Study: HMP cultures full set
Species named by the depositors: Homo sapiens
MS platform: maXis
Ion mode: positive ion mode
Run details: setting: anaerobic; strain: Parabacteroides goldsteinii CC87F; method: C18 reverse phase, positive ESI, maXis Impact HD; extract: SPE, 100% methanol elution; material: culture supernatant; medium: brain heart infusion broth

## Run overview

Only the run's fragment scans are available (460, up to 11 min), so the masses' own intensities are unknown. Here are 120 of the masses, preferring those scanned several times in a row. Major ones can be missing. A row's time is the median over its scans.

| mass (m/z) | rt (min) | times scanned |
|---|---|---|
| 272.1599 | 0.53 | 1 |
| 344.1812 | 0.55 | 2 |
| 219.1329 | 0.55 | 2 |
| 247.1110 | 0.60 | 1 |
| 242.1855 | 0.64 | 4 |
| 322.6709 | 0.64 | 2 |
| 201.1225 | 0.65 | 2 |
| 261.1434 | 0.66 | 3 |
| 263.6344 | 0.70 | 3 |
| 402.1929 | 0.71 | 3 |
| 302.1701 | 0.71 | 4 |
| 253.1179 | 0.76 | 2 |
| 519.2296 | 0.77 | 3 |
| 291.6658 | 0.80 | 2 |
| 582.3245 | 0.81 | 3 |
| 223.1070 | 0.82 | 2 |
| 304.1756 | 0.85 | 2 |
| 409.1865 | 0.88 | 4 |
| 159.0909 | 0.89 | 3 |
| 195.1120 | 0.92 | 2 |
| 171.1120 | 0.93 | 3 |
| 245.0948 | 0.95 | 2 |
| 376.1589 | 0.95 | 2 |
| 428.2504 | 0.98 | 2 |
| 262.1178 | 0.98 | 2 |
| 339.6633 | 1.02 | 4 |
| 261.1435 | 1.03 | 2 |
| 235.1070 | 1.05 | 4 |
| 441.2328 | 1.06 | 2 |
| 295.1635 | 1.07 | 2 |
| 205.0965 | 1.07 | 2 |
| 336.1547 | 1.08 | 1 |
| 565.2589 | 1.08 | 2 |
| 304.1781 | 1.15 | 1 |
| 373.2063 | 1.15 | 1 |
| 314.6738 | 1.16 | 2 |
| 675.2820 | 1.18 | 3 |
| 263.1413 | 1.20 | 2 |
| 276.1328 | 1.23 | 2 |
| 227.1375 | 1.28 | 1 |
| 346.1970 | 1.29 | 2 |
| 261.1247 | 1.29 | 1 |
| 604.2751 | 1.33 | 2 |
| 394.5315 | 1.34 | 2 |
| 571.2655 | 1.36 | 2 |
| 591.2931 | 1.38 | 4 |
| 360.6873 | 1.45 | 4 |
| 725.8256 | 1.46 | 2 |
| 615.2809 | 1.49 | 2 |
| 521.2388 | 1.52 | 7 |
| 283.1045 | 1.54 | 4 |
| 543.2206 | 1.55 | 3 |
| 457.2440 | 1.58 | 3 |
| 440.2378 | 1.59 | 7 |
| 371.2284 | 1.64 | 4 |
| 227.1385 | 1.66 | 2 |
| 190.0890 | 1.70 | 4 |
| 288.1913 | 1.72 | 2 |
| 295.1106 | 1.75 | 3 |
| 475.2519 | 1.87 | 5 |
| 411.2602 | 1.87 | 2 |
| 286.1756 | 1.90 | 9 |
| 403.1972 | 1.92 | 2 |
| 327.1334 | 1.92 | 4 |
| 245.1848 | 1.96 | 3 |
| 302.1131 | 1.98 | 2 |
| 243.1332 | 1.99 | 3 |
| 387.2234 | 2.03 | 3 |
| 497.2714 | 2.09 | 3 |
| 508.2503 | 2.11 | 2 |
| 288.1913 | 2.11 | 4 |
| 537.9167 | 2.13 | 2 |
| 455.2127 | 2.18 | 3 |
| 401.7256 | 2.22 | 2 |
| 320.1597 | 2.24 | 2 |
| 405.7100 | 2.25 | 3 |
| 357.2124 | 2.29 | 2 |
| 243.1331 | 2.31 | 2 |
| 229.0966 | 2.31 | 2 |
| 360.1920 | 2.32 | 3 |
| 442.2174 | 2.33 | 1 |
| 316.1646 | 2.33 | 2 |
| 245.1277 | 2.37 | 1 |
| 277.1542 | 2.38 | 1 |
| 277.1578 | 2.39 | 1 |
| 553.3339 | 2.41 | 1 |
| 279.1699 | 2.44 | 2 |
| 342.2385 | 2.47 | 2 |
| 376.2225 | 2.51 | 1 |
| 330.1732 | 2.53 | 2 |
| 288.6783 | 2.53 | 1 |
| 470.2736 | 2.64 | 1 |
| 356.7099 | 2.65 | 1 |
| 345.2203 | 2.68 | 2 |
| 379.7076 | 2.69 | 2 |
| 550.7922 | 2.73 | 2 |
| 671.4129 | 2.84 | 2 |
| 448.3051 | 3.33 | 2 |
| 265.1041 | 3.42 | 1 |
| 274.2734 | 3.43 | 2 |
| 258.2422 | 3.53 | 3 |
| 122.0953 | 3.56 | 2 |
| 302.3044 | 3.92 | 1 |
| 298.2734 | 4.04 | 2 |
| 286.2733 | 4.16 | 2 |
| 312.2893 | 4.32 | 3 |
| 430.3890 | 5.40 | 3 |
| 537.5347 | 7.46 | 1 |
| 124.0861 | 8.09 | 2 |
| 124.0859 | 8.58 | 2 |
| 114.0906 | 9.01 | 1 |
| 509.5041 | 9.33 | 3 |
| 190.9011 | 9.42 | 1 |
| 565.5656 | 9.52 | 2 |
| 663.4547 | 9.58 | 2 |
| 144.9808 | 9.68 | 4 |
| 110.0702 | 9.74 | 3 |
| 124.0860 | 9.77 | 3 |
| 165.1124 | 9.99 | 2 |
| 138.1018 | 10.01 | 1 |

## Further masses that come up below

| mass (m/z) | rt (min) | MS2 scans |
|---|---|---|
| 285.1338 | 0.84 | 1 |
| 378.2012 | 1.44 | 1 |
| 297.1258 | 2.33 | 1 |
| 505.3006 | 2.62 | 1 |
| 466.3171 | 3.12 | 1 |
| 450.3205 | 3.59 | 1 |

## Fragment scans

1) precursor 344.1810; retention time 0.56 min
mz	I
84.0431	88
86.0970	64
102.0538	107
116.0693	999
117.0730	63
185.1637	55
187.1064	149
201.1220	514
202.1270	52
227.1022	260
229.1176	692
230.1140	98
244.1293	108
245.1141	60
[M+H]+ of C15H25N3O6; a weak lead is Val-Glu-Pro, CC(C)C(N)C(=O)NC(CCC(=O)O)C(=O)N1CCCC1C(=O)O or something close to it. Class: Carboxylic acids and derivatives.
Annotated peaks:
- 84.0431 = C4H6NO+
- 86.0970 = C5H12N+
- 102.0538 = C4H8NO2+
- 116.0693 = C5H10NO2+
- 185.1637 = C10H21N2O+ (loss of C5H5NO5)
- 187.1064 = C8H15N2O3+ (loss of C7H11NO3)
- 201.1220 = C9H17N2O3+ (loss of C6H9NO3)
- 227.1022 = C10H15N2O4+ (loss of C5H11NO2)
- 229.1176 = C10H17N2O4+ (loss of C5H9NO2)
- 244.1293 = C10H18N3O4+ (loss of C5H8O2)
- 245.1141 = C10H17N2O5+ (loss of C5H9NO)

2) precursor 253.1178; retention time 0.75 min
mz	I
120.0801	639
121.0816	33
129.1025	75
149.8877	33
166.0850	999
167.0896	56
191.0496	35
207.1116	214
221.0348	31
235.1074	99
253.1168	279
[M+H]+ of C12H16N2O4; probably Ser-phe, NC(CO)C(=O)NC(Cc1ccccc1)C(=O)O or a near isomer. Class: Carboxylic acids and derivatives.
Annotated peaks:
- 129.1025 = C6H13N2O+ (loss of C6H4O3)
- 166.0850 = C9H12NO2+ (loss of C3H5NO2)
- 207.1116 = C11H15N2O2+ (loss of CH2O2)
- 235.1074 = C12H15N2O3+ (loss of H2O)
- 253.1168 = precursor

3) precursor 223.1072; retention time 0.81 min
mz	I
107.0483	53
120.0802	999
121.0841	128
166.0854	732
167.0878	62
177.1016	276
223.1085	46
Level 2: Glycyl-L-phenylalanine | C11H14N2O3 | [M+H]+ | C(c1ccccc1)C(NC(=O)CN)C(=O)O. Belongs to Organic acids and derivatives > Carboxylic acids and derivatives.
Annotated peaks:
- 166.0854 = C9H12NO2+ (piece *NC(Cc1ccccc1)C(=O)O)
- 177.1016 = C10H13N2O+ (loss of CH2O2)
- 223.1085 = precursor

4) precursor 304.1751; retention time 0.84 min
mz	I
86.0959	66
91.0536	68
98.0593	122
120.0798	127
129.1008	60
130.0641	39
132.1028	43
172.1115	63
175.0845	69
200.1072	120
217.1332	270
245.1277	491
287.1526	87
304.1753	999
[M+H]+ of C15H21N5O2; probably N=C(N)NCCCC1NC(=O)C(Cc2ccccc2)NC1=O or a near isomer. Class: Carboxylic acids and derivatives.
Annotated peaks:
- 86.0959 = C5H12N+
- 91.0536 = C7H7+
- 98.0593 = C5H8NO+
- 130.0641 = C9H8N+ (loss of C6H14N4O2)
- 132.1028 = C6H14NO2+ (loss of C9H8N4)
- 172.1115 = C12H14N+ (loss of C3H8N4O2)
- 175.0845 = C8H9N5+•
- 200.1072 = C13H14NO+ (loss of C2H8N4O)
- 217.1332 = C13H17N2O+ (loss of C2H5N3O)
- 245.1277 = C14H17N2O2+ (loss of CH5N3)
- 304.1753 = precursor

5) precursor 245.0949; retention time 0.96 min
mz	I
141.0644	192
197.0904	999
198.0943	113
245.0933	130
[M+H]+ of C10H16N2O3S; a weak lead is CSCCC1NC(=O)C2CC(O)CN2C1=O or something close to it. Class: Carboxylic acids and derivatives.
Annotated peaks:
- 141.0644 = C6H9N2O2+ (loss of C4H8OS)
- 197.0904 = C9H13N2O3+ (loss of CH4S)
- 245.0933 = precursor

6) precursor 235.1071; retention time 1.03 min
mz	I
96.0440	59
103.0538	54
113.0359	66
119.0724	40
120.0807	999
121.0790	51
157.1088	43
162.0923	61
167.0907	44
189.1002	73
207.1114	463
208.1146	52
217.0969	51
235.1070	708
[M+H]+ of C12H14N2O3; a weak lead is CYCLO(-PHE-SER), O=C1NC(Cc2ccccc2)C(=O)NC1CO or something close to it. Class: Carboxylic acids and derivatives.
Annotated peaks:
- 96.0440 = C5H6NO+ (loss of C7H9NO2)
- 103.0538 = C8H7+ (loss of C4H8N2O3)
- 189.1002 = C11H13N2O+ (loss of CH2O2)
- 207.1114 = C11H15N2O2+ (loss of CO)
- 217.0969 = C12H13N2O2+ (loss of H2O)
- 235.1070 = precursor

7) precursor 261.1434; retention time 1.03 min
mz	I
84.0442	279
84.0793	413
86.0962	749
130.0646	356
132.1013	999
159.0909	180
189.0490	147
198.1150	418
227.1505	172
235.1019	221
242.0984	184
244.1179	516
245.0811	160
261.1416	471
[M+H]+ of C11H20N2O5; a weak lead is gamma-Glutamylleucine, CC(C)CC(NC(=O)CCC(N)C(=O)O)C(=O)O or something close to it. Class: Carboxylic acids and derivatives.
Chance of each structure for C11H20N2O5 [M+H]+:
- gamma-Glutamylleucine, CC(C)CC(NC(=O)CCC(N)C(=O)O)C(=O)O (43%)
- gamma-Glu-Ile, CCC(C)C(NC(=O)CCC(N)C(=O)O)C(=O)O (20%)
- none of these (37%)
Annotated peaks:
- 84.0442 = C4H6NO+ (loss of C7H15NO4)
- 84.0793 = C5H10N+ (loss of C6H11NO5)
- 86.0962 = C5H12N+ (loss of C6H9NO5)
- 130.0646 = C9H8N+
- 132.1013 = C6H14NO2+ (loss of C5H7NO3)
- 159.0909 = C10H11N2+
- 189.0490 = C6H9N2O5+ (loss of C5H12)
- 244.1179 = C11H18NO5+ (loss of NH3)
- 261.1416 = precursor

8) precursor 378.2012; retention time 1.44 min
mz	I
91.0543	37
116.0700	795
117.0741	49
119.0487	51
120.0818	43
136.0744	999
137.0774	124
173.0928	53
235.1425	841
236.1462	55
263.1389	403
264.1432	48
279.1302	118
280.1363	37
[M+H]+ of C19H27N3O5; a weak lead is Tyr-Val-Pro, CC(C)C(NC(=O)C(N)Cc1ccc(O)cc1)C(=O)N1CCCC1C(=O)O or something close to it. Class: Carboxylic acids and derivatives.
Annotated peaks:
- 116.0700 = C5H10NO2+
- 119.0487 = C8H7O+
- 136.0744 = C8H10NO+
- 173.0928 = C7H13N2O3+
- 235.1425 = C13H19N2O2+ (loss of C6H9NO3)
- 263.1389 = C14H19N2O3+ (loss of C5H9NO2)

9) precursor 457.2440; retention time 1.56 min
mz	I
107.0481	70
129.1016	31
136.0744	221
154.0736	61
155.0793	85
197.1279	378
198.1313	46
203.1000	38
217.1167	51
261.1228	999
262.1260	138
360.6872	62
[M+H]+ of C24H32N4O5; a weak lead is Mabetailiamide, CC(C)C1NC(=O)C2CCCN2C(=O)C(Cc2ccc(O)cc2)NC(=O)C2CCCN2C1=O or something close to it. Class: Carboxylic acids and derivatives.
Annotated peaks:
- 107.0481 = C7H7O+
- 136.0744 = C8H10NO+
- 197.1279 = C10H17N2O2+
- 217.1167 = C9H17N2O4+
- 261.1228 = C14H17N2O3+ (loss of C10H16N2O2)

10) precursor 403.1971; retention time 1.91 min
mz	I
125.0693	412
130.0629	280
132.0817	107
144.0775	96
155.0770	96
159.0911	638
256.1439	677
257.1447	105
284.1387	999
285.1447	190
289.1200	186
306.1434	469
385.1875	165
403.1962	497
[M+H]+ of C20H26N4O5; a weak lead is CC(O)C(NC(=O)C(Cc1c[nH]c2ccccc12)NC(=O)C1CCCN1)C(=O)O or something close to it. Class: Carboxylic acids and derivatives.
Annotated peaks:
- 159.0911 = C10H11N2+
- 256.1439 = C15H18N3O+ (loss of C5H9NO4)
- 284.1387 = C16H18N3O2+ (loss of C4H9NO3)
- 289.1200 = C18H15N3O+•
- 306.1434 = C15H20N3O4+ (loss of C5H7NO)
- 385.1875 = C20H25N4O4+ (loss of H2O)
- 403.1962 = precursor

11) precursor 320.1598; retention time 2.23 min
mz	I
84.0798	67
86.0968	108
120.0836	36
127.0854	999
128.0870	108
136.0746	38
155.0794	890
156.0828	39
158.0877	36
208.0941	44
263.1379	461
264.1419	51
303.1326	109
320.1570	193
[M+H]+ of C16H21N3O4; probably Gly-Pro-Phe, NCC(=O)N1CCCC1C(=O)NC(Cc1ccccc1)C(=O)O or a near isomer. Class: Polypeptides.
Annotated peaks:
- 84.0798 = C5H10N+
- 86.0968 = C5H12N+
- 127.0854 = C6H11N2O+ (loss of C10H11NO3)
- 263.1379 = C14H19N2O3+ (loss of C2H3NO)
- 303.1326 = C16H19N2O4+ (loss of NH3)
- 320.1570 = precursor

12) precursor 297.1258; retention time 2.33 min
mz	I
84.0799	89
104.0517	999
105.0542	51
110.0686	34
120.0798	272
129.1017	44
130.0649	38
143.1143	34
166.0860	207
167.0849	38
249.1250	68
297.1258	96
[M+H]+ of C14H20N2O3S; a weak lead is H-Met-Phe-OH, CSCCC(N)C(=O)NC(Cc1ccccc1)C(=O)O or something close to it. Class: Carboxylic acids and derivatives.
Annotated peaks:
- 84.0799 = C5H10N+
- 104.0517 = C4H10NS+ (loss of C10H11NO3)
- 129.1017 = C6H13N2O+ (loss of C8H8O2S)
- 166.0860 = C9H12NO2+ (loss of C5H9NOS)
- 297.1258 = precursor

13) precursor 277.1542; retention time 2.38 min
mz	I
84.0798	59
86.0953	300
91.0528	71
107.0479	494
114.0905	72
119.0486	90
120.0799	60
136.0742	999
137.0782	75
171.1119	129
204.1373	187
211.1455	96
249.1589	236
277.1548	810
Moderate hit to Cyclo(Tyr-Leu), CC(C)CC1NC(=O)C(Cc2ccc(O)cc2)NC1=O; C15H20N2O3 as [M+H]+. The formula is firmer than the structure. Compound class: Organic acids and derivatives / Carboxylic acids and derivatives.
Annotated peaks:
- 84.0798 = C5H10N+ (loss of C10H11NO3)
- 86.0953 = C5H12N+ (loss of C10H9NO3)
- 91.0528 = C7H7+ (loss of C8H14N2O3)
- 107.0479 = C7H7O+ (loss of C8H14N2O2)
- 114.0905 = C6H12NO+ (loss of C9H9NO2)
- 119.0486 = C8H7O+ (loss of C7H14N2O2)
- 136.0742 = C8H10NO+ (loss of C7H11NO2)
- 171.1119 = C8H15N2O2+ (loss of C7H6O)
- 204.1373 = C13H18NO+ (loss of C2H3NO2)
- 249.1589 = C14H21N2O2+ (loss of CO)
- 277.1548 = precursor

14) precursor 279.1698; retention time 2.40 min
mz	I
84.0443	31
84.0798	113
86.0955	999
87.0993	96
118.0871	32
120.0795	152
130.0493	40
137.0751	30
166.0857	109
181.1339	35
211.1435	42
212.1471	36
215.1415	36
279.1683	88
[M+H]+ of C15H22N2O3; a weak lead is H-Leu-Phe-OH, CC(C)CC(N)C(=O)NC(Cc1ccccc1)C(=O)O or something close to it. Class: Carboxylic acids and derivatives.
Chance of each structure for C15H22N2O3 [M+H]+:
- H-Leu-Phe-OH, CC(C)CC(N)C(=O)NC(Cc1ccccc1)C(=O)O (8%)
- H-Ile-Phe, CCC(C)C(N)C(=O)NC(Cc1ccccc1)C(=O)O (7%)
- none of these (85%)
Annotated peaks:
- 84.0798 = C5H10N+ (loss of C10H13NO3)
- 86.0955 = C5H12N+ (loss of C10H11NO3)
- 130.0493 = C5H8NO3+ (loss of C10H15N)
- 166.0857 = C9H12NO2+ (loss of C6H11NO)
- 211.1435 = C11H19N2O2+ (loss of C4H4O)
- 279.1683 = precursor

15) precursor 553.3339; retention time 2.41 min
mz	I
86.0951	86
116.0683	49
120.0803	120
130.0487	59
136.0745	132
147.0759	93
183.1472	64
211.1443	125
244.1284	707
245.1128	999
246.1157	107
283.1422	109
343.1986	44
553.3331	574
[M+H]+ of C26H44N6O7; a weak lead is CC(C)CC(N)C(=O)N1CCCC1C(=O)NC(C(=O)N1CCCC1C(=O)NC(CCC(N)=O)C(=O)O)C(C)C or something close to it.
Annotated peaks:
- 86.0951 = C5H12N+
- 130.0487 = C5H8NO3+
- 136.0745 = C8H10NO+
- 147.0759 = C5H11N2O3+
- 211.1443 = C11H19N2O2+
- 244.1284 = C10H18N3O4+
- 283.1422 = C17H19N2O2+
- 553.3331 = precursor

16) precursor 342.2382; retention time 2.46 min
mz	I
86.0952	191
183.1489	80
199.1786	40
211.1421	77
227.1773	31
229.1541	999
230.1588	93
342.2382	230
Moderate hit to diprotin A, CCC(C)C(N)C(=O)N1CCCC1C(=O)NC(C(=O)O)C(C)CC; C17H31N3O4 as [M+H]+. The formula is firmer than the structure. Class: Organic acids and derivatives / Carboxylic acids and derivatives.
Annotated peaks:
- 86.0952 = C5H12N+
- 183.1489 = C10H19N2O+ (loss of C7H13NO3)
- 211.1421 = C11H19N2O2+ (loss of C6H13NO2)
- 229.1541 = C11H21N2O3+ (loss of C6H11NO)
- 342.2382 = precursor

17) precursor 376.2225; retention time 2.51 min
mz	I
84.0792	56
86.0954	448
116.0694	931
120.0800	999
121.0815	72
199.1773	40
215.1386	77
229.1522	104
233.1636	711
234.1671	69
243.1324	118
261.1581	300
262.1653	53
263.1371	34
[M+H]+ of C20H29N3O4; a weak lead is Leu-Phe-Pro, CC(C)CC(N)C(=O)NC(Cc1ccccc1)C(=O)N1CCCC1C(=O)O or something close to it.
Chance of each structure for C20H29N3O4 [M+H]+:
- Leu-Phe-Pro, CC(C)CC(N)C(=O)NC(Cc1ccccc1)C(=O)N1CCCC1C(=O)O (25%)
- Ile-Phe-Pro, CCC(C)C(N)C(=O)NC(Cc1ccccc1)C(=O)N1CCCC1C(=O)O (9%)
- Phe-Leu-Pro, CC(C)CC(NC(=O)C(N)Cc1ccccc1)C(=O)N1CCCC1C(=O)O (4%)
- Phe-Ile-Pro, CCC(C)C(NC(=O)C(N)Cc1ccccc1)C(=O)N1CCCC1C(=O)O (4%)
- none of these (58%)
Annotated peaks:
- 86.0954 = C5H12N+
- 116.0694 = C5H10NO2+
- 215.1386 = C10H19N2O3+ (loss of C10H11NO)
- 233.1636 = C14H21N2O+ (loss of C6H9NO3)
- 243.1324 = C11H19N2O4+ (loss of C9H11N)
- 261.1581 = C15H21N2O2+ (loss of C5H9NO2)

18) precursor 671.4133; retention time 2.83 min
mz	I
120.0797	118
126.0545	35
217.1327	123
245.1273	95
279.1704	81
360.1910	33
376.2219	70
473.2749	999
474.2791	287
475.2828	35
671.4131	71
[M+H]+ of C35H54N6O7; a weak lead is CC(C)CC(NC(=O)C(Cc1ccccc1)NC(=O)C1CCCN1C(=O)C1CCCN1C(=O)C(NC(=O)C(N)C(C)C)C(C)C)C(=O)O or something close to it. Class: Polypeptides.
Annotated peaks:
- 217.1327 = C13H17N2O+
- 245.1273 = C14H17N2O2+
- 279.1704 = C15H23N2O3+
- 376.2219 = C20H30N3O4+
- 473.2749 = C25H37N4O5+ (loss of C10H18N2O2)
- 671.4131 = precursor

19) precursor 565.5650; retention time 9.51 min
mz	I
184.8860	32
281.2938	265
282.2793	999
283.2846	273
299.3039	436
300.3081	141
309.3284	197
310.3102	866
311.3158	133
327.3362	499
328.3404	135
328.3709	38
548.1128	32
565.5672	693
[M+H]+ of C36H72N2O2; probably N-[2-(hexadecanoylamino)ethyl]octadecanamide, CCCCCCCCCCCCCCCCCC(=O)NCCNC(=O)CCCCCCCCCCCCCCC or a near isomer.
Annotated peaks:
- 281.2938 = C18H37N2+
- 282.2793 = C18H36NO+
- 299.3039 = C18H39N2O+
- 310.3102 = C20H40NO+
- 327.3362 = C20H43N2O+
- 565.5672 = precursor

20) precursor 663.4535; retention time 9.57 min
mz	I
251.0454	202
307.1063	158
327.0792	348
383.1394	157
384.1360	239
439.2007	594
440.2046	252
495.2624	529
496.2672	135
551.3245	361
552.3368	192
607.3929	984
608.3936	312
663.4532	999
C42H63O4P, [M+H]+: Tris(2,4-di-tert-butylphenyl)phosphate or an isomer (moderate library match). CC(C)(C)c1ccc(OP(=O)(Oc2ccc(C(C)(C)C)cc2C(C)(C)C)Oc2ccc(C(C)(C)C)cc2C(C)(C)C)c(C(C)(C)C)c1. Class: Organic phosphoric acids and derivatives.
Annotated peaks:
- 383.1394 = C22H24O4P+
- 439.2007 = C26H32O4P+
- 551.3245 = C34H48O4P+ (loss of C8H16)
- 552.3368 = C34H49O4P+•
- 607.3929 = C38H56O4P+ (loss of C4H8)
- 663.4532 = precursor

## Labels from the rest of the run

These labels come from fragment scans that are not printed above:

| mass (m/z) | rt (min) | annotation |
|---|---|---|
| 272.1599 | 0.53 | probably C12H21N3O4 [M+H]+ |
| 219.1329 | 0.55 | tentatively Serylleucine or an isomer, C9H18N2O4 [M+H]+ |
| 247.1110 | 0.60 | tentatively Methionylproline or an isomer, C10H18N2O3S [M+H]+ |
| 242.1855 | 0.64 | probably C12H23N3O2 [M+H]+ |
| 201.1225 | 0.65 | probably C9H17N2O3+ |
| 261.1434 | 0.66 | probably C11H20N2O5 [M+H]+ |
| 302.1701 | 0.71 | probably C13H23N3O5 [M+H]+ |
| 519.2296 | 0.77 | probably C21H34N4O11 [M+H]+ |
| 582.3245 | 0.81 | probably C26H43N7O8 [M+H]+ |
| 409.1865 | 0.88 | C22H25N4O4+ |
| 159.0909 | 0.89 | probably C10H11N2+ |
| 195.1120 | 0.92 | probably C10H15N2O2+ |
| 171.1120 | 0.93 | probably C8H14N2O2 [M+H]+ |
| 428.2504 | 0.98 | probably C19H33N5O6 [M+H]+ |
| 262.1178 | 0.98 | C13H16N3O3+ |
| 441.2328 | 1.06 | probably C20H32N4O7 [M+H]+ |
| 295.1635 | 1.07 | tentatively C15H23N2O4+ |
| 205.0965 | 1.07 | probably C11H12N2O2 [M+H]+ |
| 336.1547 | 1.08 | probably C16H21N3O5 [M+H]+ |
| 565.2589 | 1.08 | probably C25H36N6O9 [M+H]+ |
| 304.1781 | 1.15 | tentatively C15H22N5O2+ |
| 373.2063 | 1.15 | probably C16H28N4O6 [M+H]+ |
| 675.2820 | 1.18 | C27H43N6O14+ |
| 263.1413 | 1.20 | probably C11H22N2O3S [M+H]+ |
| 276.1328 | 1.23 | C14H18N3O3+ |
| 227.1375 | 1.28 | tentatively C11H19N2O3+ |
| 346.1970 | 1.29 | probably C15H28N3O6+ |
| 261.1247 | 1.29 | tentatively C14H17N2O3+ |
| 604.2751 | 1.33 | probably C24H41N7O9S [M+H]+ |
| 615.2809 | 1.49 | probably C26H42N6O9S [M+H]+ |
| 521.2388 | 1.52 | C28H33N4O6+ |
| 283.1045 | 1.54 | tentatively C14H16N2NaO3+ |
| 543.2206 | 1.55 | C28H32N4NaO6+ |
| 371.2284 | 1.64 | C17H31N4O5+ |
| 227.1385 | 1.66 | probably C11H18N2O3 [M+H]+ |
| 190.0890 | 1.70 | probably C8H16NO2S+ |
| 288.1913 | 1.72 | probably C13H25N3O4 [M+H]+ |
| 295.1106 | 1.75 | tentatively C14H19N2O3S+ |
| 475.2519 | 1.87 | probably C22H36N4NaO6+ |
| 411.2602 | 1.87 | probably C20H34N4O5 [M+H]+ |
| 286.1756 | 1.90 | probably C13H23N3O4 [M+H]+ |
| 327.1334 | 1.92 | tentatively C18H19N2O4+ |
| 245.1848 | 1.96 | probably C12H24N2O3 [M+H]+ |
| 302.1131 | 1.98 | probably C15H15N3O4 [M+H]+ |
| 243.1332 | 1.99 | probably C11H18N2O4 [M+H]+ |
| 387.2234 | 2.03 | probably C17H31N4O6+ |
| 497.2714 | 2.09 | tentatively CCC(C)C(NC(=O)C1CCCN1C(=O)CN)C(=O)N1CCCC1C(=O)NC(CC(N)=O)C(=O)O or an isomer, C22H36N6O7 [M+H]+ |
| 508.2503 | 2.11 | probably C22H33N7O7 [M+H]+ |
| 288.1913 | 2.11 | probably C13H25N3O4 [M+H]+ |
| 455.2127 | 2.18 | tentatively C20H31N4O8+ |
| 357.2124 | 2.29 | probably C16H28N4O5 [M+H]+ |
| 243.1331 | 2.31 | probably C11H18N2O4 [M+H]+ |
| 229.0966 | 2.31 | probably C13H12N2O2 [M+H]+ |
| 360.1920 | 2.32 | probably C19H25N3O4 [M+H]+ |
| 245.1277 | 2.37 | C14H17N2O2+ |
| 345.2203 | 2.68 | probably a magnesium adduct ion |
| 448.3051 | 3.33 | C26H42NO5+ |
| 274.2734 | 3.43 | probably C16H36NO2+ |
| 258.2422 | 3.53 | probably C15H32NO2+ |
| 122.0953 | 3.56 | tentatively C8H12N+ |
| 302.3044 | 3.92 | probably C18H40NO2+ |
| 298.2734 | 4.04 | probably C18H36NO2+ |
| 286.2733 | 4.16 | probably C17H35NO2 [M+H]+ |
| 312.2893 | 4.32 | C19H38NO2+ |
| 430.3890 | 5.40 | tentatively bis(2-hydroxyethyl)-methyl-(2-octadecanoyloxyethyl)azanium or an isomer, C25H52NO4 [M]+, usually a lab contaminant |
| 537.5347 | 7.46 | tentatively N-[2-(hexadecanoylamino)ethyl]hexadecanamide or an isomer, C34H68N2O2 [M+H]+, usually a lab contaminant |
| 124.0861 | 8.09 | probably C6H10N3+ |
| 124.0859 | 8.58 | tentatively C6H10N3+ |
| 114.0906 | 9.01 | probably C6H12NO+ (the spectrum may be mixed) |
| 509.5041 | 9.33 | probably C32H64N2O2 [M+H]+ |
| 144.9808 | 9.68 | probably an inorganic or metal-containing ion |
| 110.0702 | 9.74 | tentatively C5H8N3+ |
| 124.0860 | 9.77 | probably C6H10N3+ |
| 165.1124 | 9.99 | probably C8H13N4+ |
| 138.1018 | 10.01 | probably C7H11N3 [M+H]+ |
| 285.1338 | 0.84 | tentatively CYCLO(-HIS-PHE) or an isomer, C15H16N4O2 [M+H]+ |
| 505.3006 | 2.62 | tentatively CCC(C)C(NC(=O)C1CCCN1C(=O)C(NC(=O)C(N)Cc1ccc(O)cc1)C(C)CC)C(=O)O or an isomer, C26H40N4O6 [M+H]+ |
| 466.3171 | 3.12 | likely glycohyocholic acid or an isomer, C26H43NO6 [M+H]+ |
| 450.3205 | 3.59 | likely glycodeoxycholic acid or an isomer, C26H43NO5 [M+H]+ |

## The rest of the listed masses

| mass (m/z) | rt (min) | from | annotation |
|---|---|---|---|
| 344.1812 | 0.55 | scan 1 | tentatively Val-Glu-Pro or an isomer, C15H25N3O6 [M+H]+ |
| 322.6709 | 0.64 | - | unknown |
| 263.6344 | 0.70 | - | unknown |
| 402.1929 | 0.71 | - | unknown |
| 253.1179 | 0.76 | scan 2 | likely Ser-phe or an isomer, C12H16N2O4 [M+H]+ |
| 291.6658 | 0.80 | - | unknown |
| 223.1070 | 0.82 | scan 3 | putatively Glycyl-L-phenylalanine, C11H14N2O3 [M+H]+ |
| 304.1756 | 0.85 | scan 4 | likely N=C(N)NCCCC1NC(=O)C(Cc2ccccc2)NC1=O or an isomer, C15H21N5O2 [M+H]+ |
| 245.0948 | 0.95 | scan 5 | tentatively CSCCC1NC(=O)C2CC(O)CN2C1=O or an isomer, C10H16N2O3S [M+H]+ |
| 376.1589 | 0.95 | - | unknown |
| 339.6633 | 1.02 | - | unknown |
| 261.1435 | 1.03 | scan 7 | tentatively gamma-Glutamylleucine or an isomer, C11H20N2O5 [M+H]+ |
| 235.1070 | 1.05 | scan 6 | tentatively CYCLO(-PHE-SER) or an isomer, C12H14N2O3 [M+H]+ |
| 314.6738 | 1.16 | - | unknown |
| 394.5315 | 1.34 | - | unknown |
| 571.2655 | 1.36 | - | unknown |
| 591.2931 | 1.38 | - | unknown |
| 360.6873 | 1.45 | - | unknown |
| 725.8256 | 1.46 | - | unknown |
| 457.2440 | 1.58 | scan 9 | tentatively Mabetailiamide or an isomer, C24H32N4O5 [M+H]+ |
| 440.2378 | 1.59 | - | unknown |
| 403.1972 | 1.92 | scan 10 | tentatively CC(O)C(NC(=O)C(Cc1c[nH]c2ccccc12)NC(=O)C1CCCN1)C(=O)O or an isomer, C20H26N4O5 [M+H]+ |
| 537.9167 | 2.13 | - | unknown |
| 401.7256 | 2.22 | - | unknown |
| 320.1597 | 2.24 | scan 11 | likely Gly-Pro-Phe or an isomer, C16H21N3O4 [M+H]+ |
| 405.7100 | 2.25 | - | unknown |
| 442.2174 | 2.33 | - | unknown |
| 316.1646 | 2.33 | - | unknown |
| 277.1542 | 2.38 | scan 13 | tentatively Cyclo(Tyr-Leu) or an isomer, C15H20N2O3 [M+H]+ |
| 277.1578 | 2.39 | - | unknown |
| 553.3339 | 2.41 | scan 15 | tentatively CC(C)CC(N)C(=O)N1CCCC1C(=O)NC(C(=O)N1CCCC1C(=O)NC(CCC(N)=O)C(=O)O)C(C)C or an isomer, C26H44N6O7 [M+H]+ |
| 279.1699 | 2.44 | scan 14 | tentatively H-Leu-Phe-OH or an isomer, C15H22N2O3 [M+H]+ |
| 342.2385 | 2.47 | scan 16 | tentatively diprotin A or an isomer, C17H31N3O4 [M+H]+ |
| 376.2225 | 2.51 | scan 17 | tentatively Leu-Phe-Pro or an isomer, C20H29N3O4 [M+H]+ |
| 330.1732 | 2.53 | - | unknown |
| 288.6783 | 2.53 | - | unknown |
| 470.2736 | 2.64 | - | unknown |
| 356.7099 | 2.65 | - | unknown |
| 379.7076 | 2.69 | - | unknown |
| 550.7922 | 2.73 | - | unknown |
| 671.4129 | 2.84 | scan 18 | tentatively CC(C)CC(NC(=O)C(Cc1ccccc1)NC(=O)C1CCCN1C(=O)C1CCCN1C(=O)C(NC(=O)C(N)C(C)C)C(C)C)C(=O)O or an isomer, C35H54N6O7 [M+H]+ |
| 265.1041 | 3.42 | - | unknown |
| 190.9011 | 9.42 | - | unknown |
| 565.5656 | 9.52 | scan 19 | likely N-[2-(hexadecanoylamino)ethyl]octadecanamide or an isomer, C36H72N2O2 [M+H]+, usually a lab contaminant |
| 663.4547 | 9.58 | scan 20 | tentatively Tris(2,4-di-tert-butylphenyl)phosphate or an isomer, C42H63O4P [M+H]+, usually a lab contaminant |
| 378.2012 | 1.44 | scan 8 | tentatively Tyr-Val-Pro or an isomer, C19H27N3O5 [M+H]+ |
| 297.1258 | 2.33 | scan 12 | tentatively H-Met-Phe-OH or an isomer, C14H20N2O3S [M+H]+ |

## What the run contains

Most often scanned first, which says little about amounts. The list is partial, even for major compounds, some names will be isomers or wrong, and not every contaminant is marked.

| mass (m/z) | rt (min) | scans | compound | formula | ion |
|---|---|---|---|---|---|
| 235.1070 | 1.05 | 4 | tentatively CYCLO(-PHE-SER) or an isomer | C12H14N2O3 | [M+H]+ |
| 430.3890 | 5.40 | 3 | tentatively bis(2-hydroxyethyl)-methyl-(2-octadecanoyloxyethyl)azanium or an isomer, usually a lab contaminant | C25H52NO4 | [M]+ |
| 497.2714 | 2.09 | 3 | tentatively CCC(C)C(NC(=O)C1CCCN1C(=O)CN)C(=O)N1CCCC1C(=O)NC(CC(N)=O)C(=O)O or an isomer | C22H36N6O7 | [M+H]+ |
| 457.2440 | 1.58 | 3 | tentatively Mabetailiamide or an isomer | C24H32N4O5 | [M+H]+ |
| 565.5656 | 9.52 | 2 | likely N-[2-(hexadecanoylamino)ethyl]octadecanamide or an isomer, usually a lab contaminant | C36H72N2O2 | [M+H]+ |
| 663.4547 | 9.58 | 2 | tentatively Tris(2,4-di-tert-butylphenyl)phosphate or an isomer, usually a lab contaminant | C42H63O4P | [M+H]+ |
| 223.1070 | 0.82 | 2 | putatively Glycyl-L-phenylalanine | C11H14N2O3 | [M+H]+ |
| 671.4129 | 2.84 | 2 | tentatively CC(C)CC(NC(=O)C(Cc1ccccc1)NC(=O)C1CCCN1C(=O)C1CCCN1C(=O)C(NC(=O)C(N)C(C)C)C(C)C)C(=O)O or an isomer | C35H54N6O7 | [M+H]+ |
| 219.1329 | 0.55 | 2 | tentatively Serylleucine or an isomer | C9H18N2O4 | [M+H]+ |
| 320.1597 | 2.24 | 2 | likely Gly-Pro-Phe or an isomer | C16H21N3O4 | [M+H]+ |
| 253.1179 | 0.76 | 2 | likely Ser-phe or an isomer | C12H16N2O4 | [M+H]+ |
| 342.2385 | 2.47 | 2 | tentatively diprotin A or an isomer | C17H31N3O4 | [M+H]+ |
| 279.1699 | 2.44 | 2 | tentatively H-Leu-Phe-OH or an isomer | C15H22N2O3 | [M+H]+ |
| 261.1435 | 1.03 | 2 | tentatively gamma-Glutamylleucine or an isomer | C11H20N2O5 | [M+H]+ |
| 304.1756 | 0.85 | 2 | likely N=C(N)NCCCC1NC(=O)C(Cc2ccccc2)NC1=O or an isomer | C15H21N5O2 | [M+H]+ |
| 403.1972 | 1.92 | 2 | tentatively CC(O)C(NC(=O)C(Cc1c[nH]c2ccccc12)NC(=O)C1CCCN1)C(=O)O or an isomer | C20H26N4O5 | [M+H]+ |
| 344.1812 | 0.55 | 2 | tentatively Val-Glu-Pro or an isomer | C15H25N3O6 | [M+H]+ |
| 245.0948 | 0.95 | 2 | tentatively CSCCC1NC(=O)C2CC(O)CN2C1=O or an isomer | C10H16N2O3S | [M+H]+ |
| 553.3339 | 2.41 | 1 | tentatively CC(C)CC(N)C(=O)N1CCCC1C(=O)NC(C(=O)N1CCCC1C(=O)NC(CCC(N)=O)C(=O)O)C(C)C or an isomer | C26H44N6O7 | [M+H]+ |
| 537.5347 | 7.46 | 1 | tentatively N-[2-(hexadecanoylamino)ethyl]hexadecanamide or an isomer, usually a lab contaminant | C34H68N2O2 | [M+H]+ |
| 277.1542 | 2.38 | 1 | tentatively Cyclo(Tyr-Leu) or an isomer | C15H20N2O3 | [M+H]+ |
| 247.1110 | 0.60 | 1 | tentatively Methionylproline or an isomer | C10H18N2O3S | [M+H]+ |
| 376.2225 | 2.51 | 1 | tentatively Leu-Phe-Pro or an isomer | C20H29N3O4 | [M+H]+ |
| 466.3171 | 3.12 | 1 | likely glycohyocholic acid or an isomer | C26H43NO6 | [M+H]+ |
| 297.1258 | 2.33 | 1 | tentatively H-Met-Phe-OH or an isomer | C14H20N2O3S | [M+H]+ |
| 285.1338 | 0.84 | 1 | tentatively CYCLO(-HIS-PHE) or an isomer | C15H16N4O2 | [M+H]+ |
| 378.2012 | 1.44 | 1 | tentatively Tyr-Val-Pro or an isomer | C19H27N3O5 | [M+H]+ |
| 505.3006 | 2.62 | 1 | tentatively CCC(C)C(NC(=O)C1CCCN1C(=O)C(NC(=O)C(N)Cc1ccc(O)cc1)C(C)CC)C(=O)O or an isomer | C26H40N4O6 | [M+H]+ |
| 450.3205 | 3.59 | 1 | likely glycodeoxycholic acid or an isomer | C26H43NO5 | [M+H]+ |